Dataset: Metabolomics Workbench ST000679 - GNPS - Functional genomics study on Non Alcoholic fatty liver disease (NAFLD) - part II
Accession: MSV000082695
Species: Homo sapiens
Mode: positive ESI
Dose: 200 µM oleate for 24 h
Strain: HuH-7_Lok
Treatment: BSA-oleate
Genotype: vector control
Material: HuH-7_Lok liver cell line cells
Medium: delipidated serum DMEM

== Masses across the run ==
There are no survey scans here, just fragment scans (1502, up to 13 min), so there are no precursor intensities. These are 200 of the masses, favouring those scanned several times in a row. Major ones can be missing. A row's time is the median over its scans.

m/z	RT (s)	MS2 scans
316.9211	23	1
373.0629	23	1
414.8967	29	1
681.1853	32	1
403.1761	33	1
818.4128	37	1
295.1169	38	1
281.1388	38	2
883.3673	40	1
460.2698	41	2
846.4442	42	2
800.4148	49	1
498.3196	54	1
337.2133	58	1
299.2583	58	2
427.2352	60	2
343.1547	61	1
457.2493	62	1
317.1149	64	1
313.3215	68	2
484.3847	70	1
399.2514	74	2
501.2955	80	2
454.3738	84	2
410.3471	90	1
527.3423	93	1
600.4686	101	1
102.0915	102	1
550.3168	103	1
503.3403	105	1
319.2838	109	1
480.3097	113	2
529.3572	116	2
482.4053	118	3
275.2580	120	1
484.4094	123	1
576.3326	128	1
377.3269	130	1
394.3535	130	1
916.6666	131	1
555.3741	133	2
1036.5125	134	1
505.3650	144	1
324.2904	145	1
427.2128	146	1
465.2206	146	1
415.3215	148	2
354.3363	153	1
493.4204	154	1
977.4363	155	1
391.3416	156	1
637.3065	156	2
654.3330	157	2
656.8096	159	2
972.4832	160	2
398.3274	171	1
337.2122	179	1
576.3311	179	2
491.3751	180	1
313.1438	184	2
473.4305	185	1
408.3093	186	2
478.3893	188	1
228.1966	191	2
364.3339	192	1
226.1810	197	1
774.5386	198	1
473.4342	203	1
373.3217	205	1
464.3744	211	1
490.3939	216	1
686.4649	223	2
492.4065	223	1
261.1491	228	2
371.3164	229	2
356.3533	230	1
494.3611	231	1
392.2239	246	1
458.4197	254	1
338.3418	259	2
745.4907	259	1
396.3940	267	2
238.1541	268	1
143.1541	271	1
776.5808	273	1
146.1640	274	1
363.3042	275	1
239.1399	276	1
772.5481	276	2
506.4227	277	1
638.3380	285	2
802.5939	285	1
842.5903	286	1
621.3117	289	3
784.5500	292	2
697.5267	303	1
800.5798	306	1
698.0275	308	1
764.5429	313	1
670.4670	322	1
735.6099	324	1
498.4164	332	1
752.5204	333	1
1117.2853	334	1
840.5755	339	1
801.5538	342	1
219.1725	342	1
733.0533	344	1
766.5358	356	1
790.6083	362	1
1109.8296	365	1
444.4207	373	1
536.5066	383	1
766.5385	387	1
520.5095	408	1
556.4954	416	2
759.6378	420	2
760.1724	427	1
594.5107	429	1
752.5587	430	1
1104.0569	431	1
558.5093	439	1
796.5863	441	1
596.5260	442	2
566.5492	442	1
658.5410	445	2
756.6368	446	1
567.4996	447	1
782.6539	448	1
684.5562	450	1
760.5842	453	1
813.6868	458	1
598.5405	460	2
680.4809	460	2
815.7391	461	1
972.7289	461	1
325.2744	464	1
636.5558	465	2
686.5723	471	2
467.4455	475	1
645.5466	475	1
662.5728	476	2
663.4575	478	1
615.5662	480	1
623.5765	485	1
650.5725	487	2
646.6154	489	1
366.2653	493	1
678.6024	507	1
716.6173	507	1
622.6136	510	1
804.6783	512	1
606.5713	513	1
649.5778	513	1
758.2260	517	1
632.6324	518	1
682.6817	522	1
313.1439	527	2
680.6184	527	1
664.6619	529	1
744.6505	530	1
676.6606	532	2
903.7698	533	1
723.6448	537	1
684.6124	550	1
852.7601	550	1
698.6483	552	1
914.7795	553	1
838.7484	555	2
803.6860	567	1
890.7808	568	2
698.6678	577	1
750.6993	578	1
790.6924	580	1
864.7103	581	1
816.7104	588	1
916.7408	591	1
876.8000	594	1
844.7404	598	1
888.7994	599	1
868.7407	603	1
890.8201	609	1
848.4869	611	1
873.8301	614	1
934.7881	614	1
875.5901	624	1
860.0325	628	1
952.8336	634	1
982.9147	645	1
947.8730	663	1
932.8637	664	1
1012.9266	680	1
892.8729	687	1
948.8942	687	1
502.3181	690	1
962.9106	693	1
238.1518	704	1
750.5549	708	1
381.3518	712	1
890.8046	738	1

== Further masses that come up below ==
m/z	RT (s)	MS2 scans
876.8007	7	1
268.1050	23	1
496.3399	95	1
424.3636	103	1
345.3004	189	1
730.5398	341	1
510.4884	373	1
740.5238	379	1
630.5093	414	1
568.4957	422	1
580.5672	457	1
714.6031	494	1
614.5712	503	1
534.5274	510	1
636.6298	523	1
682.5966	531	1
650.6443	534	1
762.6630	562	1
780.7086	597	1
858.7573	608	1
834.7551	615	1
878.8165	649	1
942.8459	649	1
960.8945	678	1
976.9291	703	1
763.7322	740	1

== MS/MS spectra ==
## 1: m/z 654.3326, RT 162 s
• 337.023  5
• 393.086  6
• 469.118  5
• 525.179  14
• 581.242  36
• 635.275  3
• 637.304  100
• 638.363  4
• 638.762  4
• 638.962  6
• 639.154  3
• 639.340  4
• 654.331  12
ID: Tentatively CC(C)(C)c1ccc(OP2(=O)OCC3(CO2)COP(=O)(Oc2ccc(C(C)(C)C)cc2C(C)(C)C)OC3)c(C(C)(C)C)c1 (C33H50O8P2, [M+NH4]+). Estimated probability 0.63.
Annotated peaks:
337.023 = C11H15O8P2+
393.086 = C15H23O8P2+
469.118 = C21H27O8P2+ (C12H27N lost)
525.179 = C25H35O8P2+ (C8H19N lost)
581.242 = C29H43O8P2+ (C4H11N lost)
637.304 = C33H51O8P2+ (NH3 lost)
654.331 = C33H54NO8P2+ precursor
Chance of each structure for C33H50O8P2 [M+NH4]+:
CC(C)(C)c1ccc(OP2(=O)OCC3(CO2)COP(=O)(Oc2ccc(C(C)(C)C)cc2C(C)(C)C)OC3)c(C(C)(C)C)c1: 0.63
other: 0.37

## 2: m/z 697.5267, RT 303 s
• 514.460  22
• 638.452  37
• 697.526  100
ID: Lipid SM 32:1;O2 (C37H75N2O6P, [M+Na]+); chains and positions are not fixed. Estimated probability 0.96.
Annotated peaks:
638.452 = C34H66NNaO6P+ (C3H9N lost)
697.526 = C37H75N2NaO6P+ precursor

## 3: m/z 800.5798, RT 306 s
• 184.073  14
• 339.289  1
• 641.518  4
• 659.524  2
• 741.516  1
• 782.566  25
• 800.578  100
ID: A weak lead: PC 36:3;O, C44H82NO9P, [M+H]+. Estimated probability 0.59.
Annotated peaks:
184.073 = C5H15NO4P+
339.289 = C21H39O3+
641.518 = C41H69O5+
659.524 = C41H71O6+
782.566 = C44H81NO8P+ (H2O lost)
800.578 = C44H83NO9P+ precursor

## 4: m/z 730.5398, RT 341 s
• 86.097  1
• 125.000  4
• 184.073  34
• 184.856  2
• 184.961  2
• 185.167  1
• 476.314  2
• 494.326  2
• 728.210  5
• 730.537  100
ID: Fragments are those of a phosphatidylcholine. Mass fits PC 32:2, C40H76NO8P, as [M+H]+.
Annotated peaks:
86.097 = C5H12N+
125.000 = C2H6O4P+
184.073 = C5H15NO4P+
476.314 = C24H47NO6P+
494.326 = C24H49NO7P+
730.537 = C40H77NO8P+ precursor

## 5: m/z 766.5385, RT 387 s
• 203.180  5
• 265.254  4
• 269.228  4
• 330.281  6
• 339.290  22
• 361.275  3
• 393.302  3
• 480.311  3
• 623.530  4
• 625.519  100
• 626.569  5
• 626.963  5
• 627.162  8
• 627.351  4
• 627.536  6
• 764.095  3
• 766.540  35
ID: Level 3: PE 38:5 | C43H76NO8P | [M+H]+. Only the total of carbons and double bonds is known.
Annotated peaks:
203.180 = C15H23+
330.281 = C22H36NO+
339.290 = C21H39O3+
625.519 = C41H69O4+ (C2H8NO4P lost)
627.536 = C41H71O4+ (C2H6NO4P lost)
766.540 = C43H77NO8P+ precursor

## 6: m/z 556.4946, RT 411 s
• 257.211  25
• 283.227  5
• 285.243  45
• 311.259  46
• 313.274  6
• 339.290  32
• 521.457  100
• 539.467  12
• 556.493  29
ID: Lipid: DG 30:1 (C33H62O5, [M+NH4]+).
Annotated peaks:
257.211 = C15H29O3+
283.227 = C17H31O3+
285.243 = C17H33O3+
311.259 = C19H35O3+
313.274 = C19H37O3+
339.290 = C21H39O3+
521.457 = C33H61O4+ (H2O + NH3 lost)
539.467 = C33H63O5+ (NH3 lost)
556.493 = C33H66NO5+ precursor

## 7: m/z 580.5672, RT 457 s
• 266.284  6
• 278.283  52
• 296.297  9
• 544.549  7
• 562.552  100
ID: A weak lead: Cer 37:1;O2, C37H73NO3, [M+H]+. Estimated probability 0.57.
Annotated peaks:
266.284 = C18H36N+
278.283 = C19H36N+
562.552 = C37H72NO2+ (H2O lost)

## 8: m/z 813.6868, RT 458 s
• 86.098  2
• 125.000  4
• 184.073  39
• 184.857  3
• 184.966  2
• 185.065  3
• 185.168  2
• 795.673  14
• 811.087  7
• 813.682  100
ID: [M+H]+ of SM 42:2;O2, C47H93N2O6P (rule-based lipid annotation).
Annotated peaks:
125.000 = C2H6O4P+
184.073 = C5H15NO4P+
795.673 = C47H92N2O5P+ (H2O lost)
813.682 = C47H94N2O6P+ precursor

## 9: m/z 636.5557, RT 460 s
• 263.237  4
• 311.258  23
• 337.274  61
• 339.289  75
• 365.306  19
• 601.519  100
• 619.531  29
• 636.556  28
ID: [M+NH4]+ of DG 18:1_18:2, C39H70O5 (rule-based lipid annotation).
Annotated peaks:
263.237 = C18H31O+
311.258 = C19H35O3+
337.274 = C21H37O3+
339.289 = C21H39O3+
365.306 = C23H41O3+
601.519 = C39H69O4+ (H2O + NH3 lost)
619.531 = C39H71O5+ (NH3 lost)
636.556 = C39H74NO5+ precursor

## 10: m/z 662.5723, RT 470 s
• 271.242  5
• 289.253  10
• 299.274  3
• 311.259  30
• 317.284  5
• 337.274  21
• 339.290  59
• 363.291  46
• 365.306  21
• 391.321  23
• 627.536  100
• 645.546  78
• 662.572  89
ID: diacylglycerol; DG 38:4; C41H72O5; [M+NH4]+. Only the total of carbons and double bonds is known.
Annotated peaks:
271.242 = C20H31+
289.253 = C20H33O+
311.259 = C19H35O3+
317.284 = C22H37O+
337.274 = C21H37O3+
339.290 = C21H39O3+
363.291 = C23H39O3+
365.306 = C23H41O3+
391.321 = C25H43O3+
627.536 = C41H71O4+ (H2O + NH3 lost)
645.546 = C41H73O5+ (NH3 lost)
662.572 = C41H76NO5+ precursor

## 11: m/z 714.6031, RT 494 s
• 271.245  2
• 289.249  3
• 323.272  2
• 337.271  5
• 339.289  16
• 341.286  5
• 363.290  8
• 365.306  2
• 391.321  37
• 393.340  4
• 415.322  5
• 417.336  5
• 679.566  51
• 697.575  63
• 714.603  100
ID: Fragments are those of a diacylglycerol. Mass fits DG 42:6, C45H76O5, as [M+NH4]+. Sum composition; the individual chains are not resolved.
Annotated peaks:
337.271 = C21H37O3+
339.289 = C21H39O3+
341.286 = C24H37O+
363.290 = C23H39O3+
391.321 = C25H43O3+
415.322 = C27H43O3+
417.336 = C27H45O3+
679.566 = C45H75O4+ (H2O + NH3 lost)
697.575 = C45H77O5+ (NH3 lost)
714.603 = C45H80NO5+ precursor

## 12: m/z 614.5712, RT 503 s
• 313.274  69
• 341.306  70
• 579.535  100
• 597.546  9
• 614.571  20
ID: DG 16:0_18:0, C37H72O5, [M+NH4]+; diacylglycerol by its class-specific fragments. Branching and the place of the chain on the backbone are not determined.
Annotated peaks:
313.274 = C19H37O3+
341.306 = C21H41O3+
579.535 = C37H71O4+ (H2O + NH3 lost)
597.546 = C37H73O5+ (NH3 lost)
614.571 = C37H76NO5+ precursor

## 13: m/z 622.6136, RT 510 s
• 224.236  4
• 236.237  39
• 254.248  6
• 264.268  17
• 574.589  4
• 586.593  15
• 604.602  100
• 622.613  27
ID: A weak lead: Cer 40:1;O2, C40H79NO3, [M+H]+. Estimated probability 0.56.
Annotated peaks:
224.236 = C15H30N+
236.237 = C16H30N+
254.248 = C16H32NO+
264.268 = C18H34N+
574.589 = C39H76NO+ (CH4O2 lost)
586.593 = C40H76NO+ (2 H2O lost)
604.602 = C40H78NO2+ (H2O lost)
622.613 = C40H80NO3+ precursor

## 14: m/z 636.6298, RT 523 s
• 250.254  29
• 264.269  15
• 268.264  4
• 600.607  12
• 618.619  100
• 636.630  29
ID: A weak lead: Cer 41:1;O2, C41H81NO3, [M+H]+. Estimated probability 0.55.
Annotated peaks:
250.254 = C17H32N+
264.269 = C18H34N+
600.607 = C41H78NO+ (2 H2O lost)
618.619 = C41H80NO2+ (H2O lost)
636.630 = C41H82NO3+ precursor

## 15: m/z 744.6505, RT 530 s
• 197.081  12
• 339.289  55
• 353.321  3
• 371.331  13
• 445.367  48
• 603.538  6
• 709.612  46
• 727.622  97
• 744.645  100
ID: Lipid: DG 18:1_26:4 (C47H82O5, [M+NH4]+).
Annotated peaks:
197.081 = C10H13O4+
339.289 = C21H39O3+
371.331 = C26H43O+
445.367 = C29H49O3+
603.538 = C39H71O4+ (C8H15NO lost)
709.612 = C47H81O4+ (H2O + NH3 lost)
727.622 = C47H83O5+ (NH3 lost)
744.645 = C47H86NO5+ precursor

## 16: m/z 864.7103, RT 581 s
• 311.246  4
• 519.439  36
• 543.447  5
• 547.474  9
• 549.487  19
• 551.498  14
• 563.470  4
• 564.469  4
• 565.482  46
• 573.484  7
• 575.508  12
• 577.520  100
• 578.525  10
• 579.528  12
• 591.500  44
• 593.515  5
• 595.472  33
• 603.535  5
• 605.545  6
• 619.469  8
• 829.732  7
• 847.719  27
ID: Lipid: TG 52:8 (C55H90O6, [M+NH4]+).
Annotated peaks:
519.439 = C33H59O4+
547.474 = C35H63O4+
549.487 = C35H65O4+
565.482 = C35H65O5+
573.484 = C37H65O4+
575.508 = C40H65NO+•
577.520 = C37H69O4+
591.500 = C37H67O5+
593.515 = C37H69O5+
595.472 = C39H63O4+
603.535 = C39H71O4+
619.469 = C41H63O4+

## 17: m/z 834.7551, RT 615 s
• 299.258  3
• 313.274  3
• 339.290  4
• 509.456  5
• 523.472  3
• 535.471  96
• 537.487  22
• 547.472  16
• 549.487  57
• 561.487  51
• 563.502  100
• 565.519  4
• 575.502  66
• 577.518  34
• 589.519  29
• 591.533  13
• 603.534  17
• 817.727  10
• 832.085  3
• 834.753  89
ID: triacylglycerol; TG 49:2; C52H96O6; [M+NH4]+.
Annotated peaks:
339.290 = C21H39O3+
509.456 = C32H61O4+
535.471 = C34H63O4+
537.487 = C34H65O4+
547.472 = C35H63O4+
549.487 = C35H65O4+
561.487 = C36H65O4+
563.502 = C36H67O4+
575.502 = C37H67O4+
577.518 = C37H69O4+
589.519 = C38H69O4+
591.533 = C38H71O4+
603.534 = C39H71O4+
817.727 = C52H97O6+ (NH3 lost)
834.753 = C52H100NO6+ precursor

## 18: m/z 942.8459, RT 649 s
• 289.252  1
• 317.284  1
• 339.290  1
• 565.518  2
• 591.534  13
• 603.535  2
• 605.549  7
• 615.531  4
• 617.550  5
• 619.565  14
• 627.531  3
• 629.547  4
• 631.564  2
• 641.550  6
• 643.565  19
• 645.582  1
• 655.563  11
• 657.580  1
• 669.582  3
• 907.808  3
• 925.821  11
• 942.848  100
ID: [M+NH4]+ of TG 57:4, C60H108O6 (rule-based lipid annotation).
Annotated peaks:
289.252 = C20H33O+
317.284 = C22H37O+
339.290 = C21H39O3+
565.518 = C36H69O4+
591.534 = C38H71O4+
603.535 = C39H71O4+
605.549 = C39H73O4+
615.531 = C40H71O4+
617.550 = C40H73O4+
619.565 = C40H75O4+
627.531 = C41H71O4+
629.547 = C41H73O4+
631.564 = C41H75O4+
641.550 = C42H73O4+
643.565 = C42H75O4+
645.582 = C42H77O4+
655.563 = C43H75O4+
657.580 = C43H77O4+
669.582 = C44H77O4+
907.808 = C60H107O5+ (H2O + NH3 lost)
925.821 = C60H109O6+ (NH3 lost)
942.848 = C60H112NO6+ precursor

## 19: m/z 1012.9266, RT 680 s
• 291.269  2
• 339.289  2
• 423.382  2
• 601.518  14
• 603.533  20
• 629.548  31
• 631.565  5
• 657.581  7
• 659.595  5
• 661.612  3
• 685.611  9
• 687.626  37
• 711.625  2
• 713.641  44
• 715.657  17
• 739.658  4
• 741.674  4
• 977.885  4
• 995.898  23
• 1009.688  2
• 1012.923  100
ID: [M+NH4]+ of TG 62:4, C65H118O6 (rule-based lipid annotation).
Annotated peaks:
339.289 = C21H39O3+
601.518 = C39H69O4+
603.533 = C39H71O4+
629.548 = C41H73O4+
631.565 = C41H75O4+
657.581 = C43H77O4+
659.595 = C43H79O4+
661.612 = C43H81O4+
685.611 = C45H81O4+
687.626 = C45H83O4+
711.625 = C47H83O4+
713.641 = C47H85O4+
715.657 = C47H87O4+
739.658 = C49H87O4+
741.674 = C49H89O4+
977.885 = C65H117O5+ (H2O + NH3 lost)
995.898 = C65H119O6+ (NH3 lost)
1012.923 = C65H122NO6+ precursor

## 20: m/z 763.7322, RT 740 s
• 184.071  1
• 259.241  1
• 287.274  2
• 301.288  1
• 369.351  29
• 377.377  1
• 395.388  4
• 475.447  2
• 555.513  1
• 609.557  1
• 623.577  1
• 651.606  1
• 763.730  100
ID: Likely the lipid CE 26:1 (C53H94O2, [M+H]+). Estimated probability 0.83.
Annotated peaks:
287.274 = C21H35+
369.351 = C27H45+
377.377 = C26H49O+
395.388 = C26H51O2+
763.730 = C53H95O2+ precursor

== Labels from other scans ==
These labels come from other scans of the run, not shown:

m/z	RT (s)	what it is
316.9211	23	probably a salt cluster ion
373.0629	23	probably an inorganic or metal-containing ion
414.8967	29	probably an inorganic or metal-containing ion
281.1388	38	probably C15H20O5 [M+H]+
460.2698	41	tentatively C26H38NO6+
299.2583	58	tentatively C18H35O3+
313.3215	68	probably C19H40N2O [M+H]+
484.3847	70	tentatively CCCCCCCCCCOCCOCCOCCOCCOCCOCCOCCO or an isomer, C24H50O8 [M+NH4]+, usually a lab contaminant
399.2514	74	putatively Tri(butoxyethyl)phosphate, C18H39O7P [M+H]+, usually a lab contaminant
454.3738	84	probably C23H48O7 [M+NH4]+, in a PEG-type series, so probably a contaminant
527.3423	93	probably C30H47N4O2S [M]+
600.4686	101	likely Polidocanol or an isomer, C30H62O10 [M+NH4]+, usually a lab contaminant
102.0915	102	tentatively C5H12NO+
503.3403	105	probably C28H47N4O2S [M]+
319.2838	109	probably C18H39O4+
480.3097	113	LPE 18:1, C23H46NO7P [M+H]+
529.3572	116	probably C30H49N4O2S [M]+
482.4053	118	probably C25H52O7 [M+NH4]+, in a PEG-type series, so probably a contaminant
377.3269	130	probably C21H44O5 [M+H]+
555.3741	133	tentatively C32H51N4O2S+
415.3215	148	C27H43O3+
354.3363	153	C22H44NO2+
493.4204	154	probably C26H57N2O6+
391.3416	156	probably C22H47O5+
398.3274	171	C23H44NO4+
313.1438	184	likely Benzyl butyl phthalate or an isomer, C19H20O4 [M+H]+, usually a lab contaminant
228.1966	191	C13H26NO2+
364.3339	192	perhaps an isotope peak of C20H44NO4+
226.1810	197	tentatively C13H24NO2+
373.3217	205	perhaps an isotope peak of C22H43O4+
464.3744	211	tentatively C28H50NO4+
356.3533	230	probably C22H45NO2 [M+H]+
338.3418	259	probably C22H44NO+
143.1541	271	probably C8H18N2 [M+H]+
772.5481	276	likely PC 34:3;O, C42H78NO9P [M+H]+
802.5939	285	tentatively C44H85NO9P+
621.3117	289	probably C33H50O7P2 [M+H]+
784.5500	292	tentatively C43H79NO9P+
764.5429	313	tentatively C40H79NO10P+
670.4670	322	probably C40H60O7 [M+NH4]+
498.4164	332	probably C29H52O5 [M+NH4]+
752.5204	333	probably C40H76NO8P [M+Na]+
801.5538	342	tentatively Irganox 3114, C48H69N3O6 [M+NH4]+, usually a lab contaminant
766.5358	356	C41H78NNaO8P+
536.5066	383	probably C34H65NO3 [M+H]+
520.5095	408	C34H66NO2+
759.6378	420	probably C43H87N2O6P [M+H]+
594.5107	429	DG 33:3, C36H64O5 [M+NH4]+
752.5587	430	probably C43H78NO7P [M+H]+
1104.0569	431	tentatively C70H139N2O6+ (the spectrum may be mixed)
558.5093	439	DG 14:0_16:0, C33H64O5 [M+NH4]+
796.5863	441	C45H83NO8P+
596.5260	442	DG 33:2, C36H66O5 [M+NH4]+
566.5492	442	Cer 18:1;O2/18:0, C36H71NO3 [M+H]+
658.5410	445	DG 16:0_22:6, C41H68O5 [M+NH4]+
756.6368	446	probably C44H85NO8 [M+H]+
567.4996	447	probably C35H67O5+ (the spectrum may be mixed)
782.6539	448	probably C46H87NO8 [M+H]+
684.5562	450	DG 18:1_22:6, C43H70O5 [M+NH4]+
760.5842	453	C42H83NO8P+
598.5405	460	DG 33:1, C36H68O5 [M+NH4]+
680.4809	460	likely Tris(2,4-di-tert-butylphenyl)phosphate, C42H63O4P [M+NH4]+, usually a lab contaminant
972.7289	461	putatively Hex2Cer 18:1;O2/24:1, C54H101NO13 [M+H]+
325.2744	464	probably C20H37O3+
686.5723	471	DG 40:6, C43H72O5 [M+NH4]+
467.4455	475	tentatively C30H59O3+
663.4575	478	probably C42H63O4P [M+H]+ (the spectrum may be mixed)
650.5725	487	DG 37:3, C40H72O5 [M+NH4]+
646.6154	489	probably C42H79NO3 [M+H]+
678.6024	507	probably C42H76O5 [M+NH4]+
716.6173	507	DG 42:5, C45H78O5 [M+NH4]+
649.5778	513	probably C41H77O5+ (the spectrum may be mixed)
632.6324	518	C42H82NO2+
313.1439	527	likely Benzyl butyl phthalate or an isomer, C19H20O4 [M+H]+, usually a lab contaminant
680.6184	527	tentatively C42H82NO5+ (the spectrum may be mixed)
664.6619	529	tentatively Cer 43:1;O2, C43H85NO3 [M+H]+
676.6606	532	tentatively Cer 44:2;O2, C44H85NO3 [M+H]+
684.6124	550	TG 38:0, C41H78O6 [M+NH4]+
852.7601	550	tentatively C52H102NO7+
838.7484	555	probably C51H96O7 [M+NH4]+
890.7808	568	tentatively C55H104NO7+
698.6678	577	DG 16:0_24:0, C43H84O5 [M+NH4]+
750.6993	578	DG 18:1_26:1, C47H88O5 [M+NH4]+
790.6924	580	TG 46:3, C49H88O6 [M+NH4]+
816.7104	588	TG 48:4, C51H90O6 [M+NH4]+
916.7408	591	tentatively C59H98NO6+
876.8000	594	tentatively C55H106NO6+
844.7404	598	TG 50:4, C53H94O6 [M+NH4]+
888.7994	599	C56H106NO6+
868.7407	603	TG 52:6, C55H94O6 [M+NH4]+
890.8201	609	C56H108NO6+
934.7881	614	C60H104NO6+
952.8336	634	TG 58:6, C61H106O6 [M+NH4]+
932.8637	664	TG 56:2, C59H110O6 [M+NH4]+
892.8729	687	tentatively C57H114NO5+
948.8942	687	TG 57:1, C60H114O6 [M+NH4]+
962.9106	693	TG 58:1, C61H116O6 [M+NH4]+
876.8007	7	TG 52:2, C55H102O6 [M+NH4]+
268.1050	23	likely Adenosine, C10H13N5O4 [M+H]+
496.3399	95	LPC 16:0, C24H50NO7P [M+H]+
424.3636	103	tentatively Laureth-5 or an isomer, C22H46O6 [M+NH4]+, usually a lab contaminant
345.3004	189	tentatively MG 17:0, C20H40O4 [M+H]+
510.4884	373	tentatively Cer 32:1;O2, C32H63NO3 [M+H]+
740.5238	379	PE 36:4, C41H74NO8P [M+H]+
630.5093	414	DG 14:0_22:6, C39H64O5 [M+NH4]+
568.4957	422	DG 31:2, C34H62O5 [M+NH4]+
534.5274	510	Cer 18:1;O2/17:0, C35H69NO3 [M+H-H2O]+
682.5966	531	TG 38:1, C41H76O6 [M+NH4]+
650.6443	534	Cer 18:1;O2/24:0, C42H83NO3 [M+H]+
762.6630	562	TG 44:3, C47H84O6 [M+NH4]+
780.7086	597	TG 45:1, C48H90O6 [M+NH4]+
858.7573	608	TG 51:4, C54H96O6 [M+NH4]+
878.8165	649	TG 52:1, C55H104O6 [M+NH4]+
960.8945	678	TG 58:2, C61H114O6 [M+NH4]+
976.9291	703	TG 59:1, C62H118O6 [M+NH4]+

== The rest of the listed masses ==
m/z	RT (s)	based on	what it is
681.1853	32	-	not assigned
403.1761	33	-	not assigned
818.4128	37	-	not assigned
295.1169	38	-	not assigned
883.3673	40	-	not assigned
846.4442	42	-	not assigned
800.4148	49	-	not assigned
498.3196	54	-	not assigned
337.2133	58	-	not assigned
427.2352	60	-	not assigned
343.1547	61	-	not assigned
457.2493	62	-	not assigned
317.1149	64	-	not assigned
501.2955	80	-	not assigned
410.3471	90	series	likely an ethoxylated polymer, one of a series with steps of C2H4O
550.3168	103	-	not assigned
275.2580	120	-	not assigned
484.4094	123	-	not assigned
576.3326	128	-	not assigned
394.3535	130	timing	probably [M+NH4]+ of the molecule that gives 377.3269 (C21H44O5)
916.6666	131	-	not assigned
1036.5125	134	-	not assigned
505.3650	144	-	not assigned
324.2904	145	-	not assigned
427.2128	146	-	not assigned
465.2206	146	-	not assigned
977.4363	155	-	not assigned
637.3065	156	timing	probably [M+H]+ of the molecule that gives 654.3330 (C33H50O8P2), usually a lab contaminant
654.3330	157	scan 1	tentatively CC(C)(C)c1ccc(OP2(=O)OCC3(CO2)COP(=O)(Oc2ccc(C(C)(C)C)cc2C(C)(C)C)OC3)c(C(C)(C)C)c1, C33H50O8P2 [M+NH4]+, usually a lab contaminant
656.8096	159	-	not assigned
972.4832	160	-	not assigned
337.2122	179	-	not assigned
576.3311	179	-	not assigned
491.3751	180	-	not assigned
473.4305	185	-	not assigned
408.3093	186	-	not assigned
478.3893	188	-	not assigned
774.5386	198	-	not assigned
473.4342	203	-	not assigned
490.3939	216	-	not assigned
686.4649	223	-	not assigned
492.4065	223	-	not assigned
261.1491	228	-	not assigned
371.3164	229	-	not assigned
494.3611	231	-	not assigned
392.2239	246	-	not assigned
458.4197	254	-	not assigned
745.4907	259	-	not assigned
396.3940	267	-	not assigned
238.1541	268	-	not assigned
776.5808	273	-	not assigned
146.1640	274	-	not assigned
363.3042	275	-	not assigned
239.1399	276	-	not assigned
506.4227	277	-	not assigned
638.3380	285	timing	probably [M+NH4]+ of the molecule that gives 621.3117 (C33H50O7P2)
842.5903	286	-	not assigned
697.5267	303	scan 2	SM 32:1;O2, C37H75N2O6P [M+Na]+
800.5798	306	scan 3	tentatively PC 36:3;O, C44H82NO9P [M+H]+
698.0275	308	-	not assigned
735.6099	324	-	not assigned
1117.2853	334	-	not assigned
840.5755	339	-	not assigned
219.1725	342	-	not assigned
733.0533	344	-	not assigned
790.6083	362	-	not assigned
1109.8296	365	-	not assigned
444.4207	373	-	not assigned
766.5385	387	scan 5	PE 38:5, C43H76NO8P [M+H]+
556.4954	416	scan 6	DG 30:1, C33H62O5 [M+NH4]+
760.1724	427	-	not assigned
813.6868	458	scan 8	SM 42:2;O2, C47H93N2O6P [M+H]+
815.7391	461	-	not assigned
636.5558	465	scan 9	DG 18:1_18:2, C39H70O5 [M+NH4]+
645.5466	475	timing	probably [M+H]+ of the molecule that gives 662.5728 (DG 38:4)
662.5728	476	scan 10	DG 38:4, C41H72O5 [M+NH4]+
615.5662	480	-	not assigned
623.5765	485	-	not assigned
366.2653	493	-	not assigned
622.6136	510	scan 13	tentatively Cer 40:1;O2, C40H79NO3 [M+H]+
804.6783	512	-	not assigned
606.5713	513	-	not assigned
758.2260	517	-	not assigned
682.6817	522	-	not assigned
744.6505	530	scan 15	DG 18:1_26:4, C47H82O5 [M+NH4]+
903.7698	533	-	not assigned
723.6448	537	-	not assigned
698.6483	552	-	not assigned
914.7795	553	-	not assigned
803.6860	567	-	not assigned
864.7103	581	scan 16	TG 52:8, C55H90O6 [M+NH4]+
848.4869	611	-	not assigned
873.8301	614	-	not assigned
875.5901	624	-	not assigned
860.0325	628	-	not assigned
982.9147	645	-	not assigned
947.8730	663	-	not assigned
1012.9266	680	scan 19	TG 62:4, C65H118O6 [M+NH4]+
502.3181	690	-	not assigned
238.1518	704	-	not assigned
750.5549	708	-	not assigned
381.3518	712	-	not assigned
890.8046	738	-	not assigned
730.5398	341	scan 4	PC 32:2, C40H76NO8P [M+H]+
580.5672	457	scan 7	tentatively Cer 37:1;O2, C37H73NO3 [M+H]+
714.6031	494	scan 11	DG 42:6, C45H76O5 [M+NH4]+
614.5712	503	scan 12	DG 16:0_18:0, C37H72O5 [M+NH4]+
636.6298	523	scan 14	tentatively Cer 41:1;O2, C41H81NO3 [M+H]+
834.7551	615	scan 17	TG 49:2, C52H96O6 [M+NH4]+
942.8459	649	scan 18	TG 57:4, C60H108O6 [M+NH4]+
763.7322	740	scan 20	likely CE 26:1, C53H94O2 [M+H]+

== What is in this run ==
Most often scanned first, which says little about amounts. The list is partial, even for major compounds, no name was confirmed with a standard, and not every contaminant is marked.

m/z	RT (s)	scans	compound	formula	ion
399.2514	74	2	putatively Tri(butoxyethyl)phosphate, usually a lab contaminant	C18H39O7P	[M+H]+
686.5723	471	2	DG 40:6	C43H72O5	[M+NH4]+
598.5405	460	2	DG 33:1	C36H68O5	[M+NH4]+
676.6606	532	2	tentatively Cer 44:2;O2	C44H85NO3	[M+H]+
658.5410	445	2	DG 16:0_22:6	C41H68O5	[M+NH4]+
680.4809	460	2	likely Tris(2,4-di-tert-butylphenyl)phosphate, usually a lab contaminant	C42H63O4P	[M+NH4]+
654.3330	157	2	tentatively CC(C)(C)c1ccc(OP2(=O)OCC3(CO2)COP(=O)(Oc2ccc(C(C)(C)C)cc2C(C)(C)C)OC3)c(C(C)(C)C)c1, usually a lab contaminant	C33H50O8P2	[M+NH4]+
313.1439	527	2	likely Benzyl butyl phthalate or an isomer, usually a lab contaminant	C19H20O4	[M+H]+
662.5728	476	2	DG 38:4	C41H72O5	[M+NH4]+
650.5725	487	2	DG 37:3	C40H72O5	[M+NH4]+
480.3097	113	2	LPE 18:1	C23H46NO7P	[M+H]+
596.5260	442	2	DG 33:2	C36H66O5	[M+NH4]+
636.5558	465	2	DG 18:1_18:2	C39H70O5	[M+NH4]+
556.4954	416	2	DG 30:1	C33H62O5	[M+NH4]+
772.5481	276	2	likely PC 34:3;O	C42H78NO9P	[M+H]+
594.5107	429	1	DG 33:3	C36H64O5	[M+NH4]+
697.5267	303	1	SM 32:1;O2	C37H75N2O6P	[M+Na]+
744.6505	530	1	DG 18:1_26:4	C47H82O5	[M+NH4]+
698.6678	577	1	DG 16:0_24:0	C43H84O5	[M+NH4]+
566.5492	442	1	Cer 18:1;O2/18:0	C36H71NO3	[M+H]+
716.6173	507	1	DG 42:5	C45H78O5	[M+NH4]+
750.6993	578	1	DG 18:1_26:1	C47H88O5	[M+NH4]+
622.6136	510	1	tentatively Cer 40:1;O2	C40H79NO3	[M+H]+
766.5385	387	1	PE 38:5	C43H76NO8P	[M+H]+
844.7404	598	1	TG 50:4	C53H94O6	[M+NH4]+
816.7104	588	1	TG 48:4	C51H90O6	[M+NH4]+
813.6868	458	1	SM 42:2;O2	C47H93N2O6P	[M+H]+
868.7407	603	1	TG 52:6	C55H94O6	[M+NH4]+
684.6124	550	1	TG 38:0	C41H78O6	[M+NH4]+
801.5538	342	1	tentatively Irganox 3114, usually a lab contaminant	C48H69N3O6	[M+NH4]+
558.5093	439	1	DG 14:0_16:0	C33H64O5	[M+NH4]+
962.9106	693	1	TG 58:1	C61H116O6	[M+NH4]+
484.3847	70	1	tentatively CCCCCCCCCCOCCOCCOCCOCCOCCOCCOCCO or an isomer, usually a lab contaminant	C24H50O8	[M+NH4]+
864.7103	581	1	TG 52:8	C55H90O6	[M+NH4]+
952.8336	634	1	TG 58:6	C61H106O6	[M+NH4]+
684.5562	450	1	DG 18:1_22:6	C43H70O5	[M+NH4]+
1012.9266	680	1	TG 62:4	C65H118O6	[M+NH4]+
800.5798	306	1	tentatively PC 36:3;O	C44H82NO9P	[M+H]+
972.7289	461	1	putatively Hex2Cer 18:1;O2/24:1	C54H101NO13	[M+H]+
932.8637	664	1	TG 56:2	C59H110O6	[M+NH4]+
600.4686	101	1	likely Polidocanol or an isomer, usually a lab contaminant	C30H62O10	[M+NH4]+
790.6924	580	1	TG 46:3	C49H88O6	[M+NH4]+
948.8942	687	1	TG 57:1	C60H114O6	[M+NH4]+
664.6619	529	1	tentatively Cer 43:1;O2	C43H85NO3	[M+H]+
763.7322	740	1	likely CE 26:1	C53H94O2	[M+H]+
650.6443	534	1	Cer 18:1;O2/24:0	C42H83NO3	[M+H]+
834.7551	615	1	TG 49:2	C52H96O6	[M+NH4]+
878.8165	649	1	TG 52:1	C55H104O6	[M+NH4]+
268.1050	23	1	likely Adenosine	C10H13N5O4	[M+H]+
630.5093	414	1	DG 14:0_22:6	C39H64O5	[M+NH4]+
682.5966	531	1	TG 38:1	C41H76O6	[M+NH4]+
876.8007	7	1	TG 52:2	C55H102O6	[M+NH4]+
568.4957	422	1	DG 31:2	C34H62O5	[M+NH4]+
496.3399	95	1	LPC 16:0	C24H50NO7P	[M+H]+
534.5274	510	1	Cer 18:1;O2/17:0	C35H69NO3	[M+H-H2O]+
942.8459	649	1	TG 57:4	C60H108O6	[M+NH4]+
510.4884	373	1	tentatively Cer 32:1;O2	C32H63NO3	[M+H]+
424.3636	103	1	tentatively Laureth-5 or an isomer, usually a lab contaminant	C22H46O6	[M+NH4]+
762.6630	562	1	TG 44:3	C47H84O6	[M+NH4]+
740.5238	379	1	PE 36:4	C41H74NO8P	[M+H]+
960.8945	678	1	TG 58:2	C61H114O6	[M+NH4]+
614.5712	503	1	DG 16:0_18:0	C37H72O5	[M+NH4]+
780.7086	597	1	TG 45:1	C48H90O6	[M+NH4]+
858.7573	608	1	TG 51:4	C54H96O6	[M+NH4]+
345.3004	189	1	tentatively MG 17:0	C20H40O4	[M+H]+
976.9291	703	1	TG 59:1	C62H118O6	[M+NH4]+
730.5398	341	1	PC 32:2	C40H76NO8P	[M+H]+
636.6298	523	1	tentatively Cer 41:1;O2	C41H81NO3	[M+H]+
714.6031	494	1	DG 42:6	C45H76O5	[M+NH4]+
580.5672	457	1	tentatively Cer 37:1;O2	C37H73NO3	[M+H]+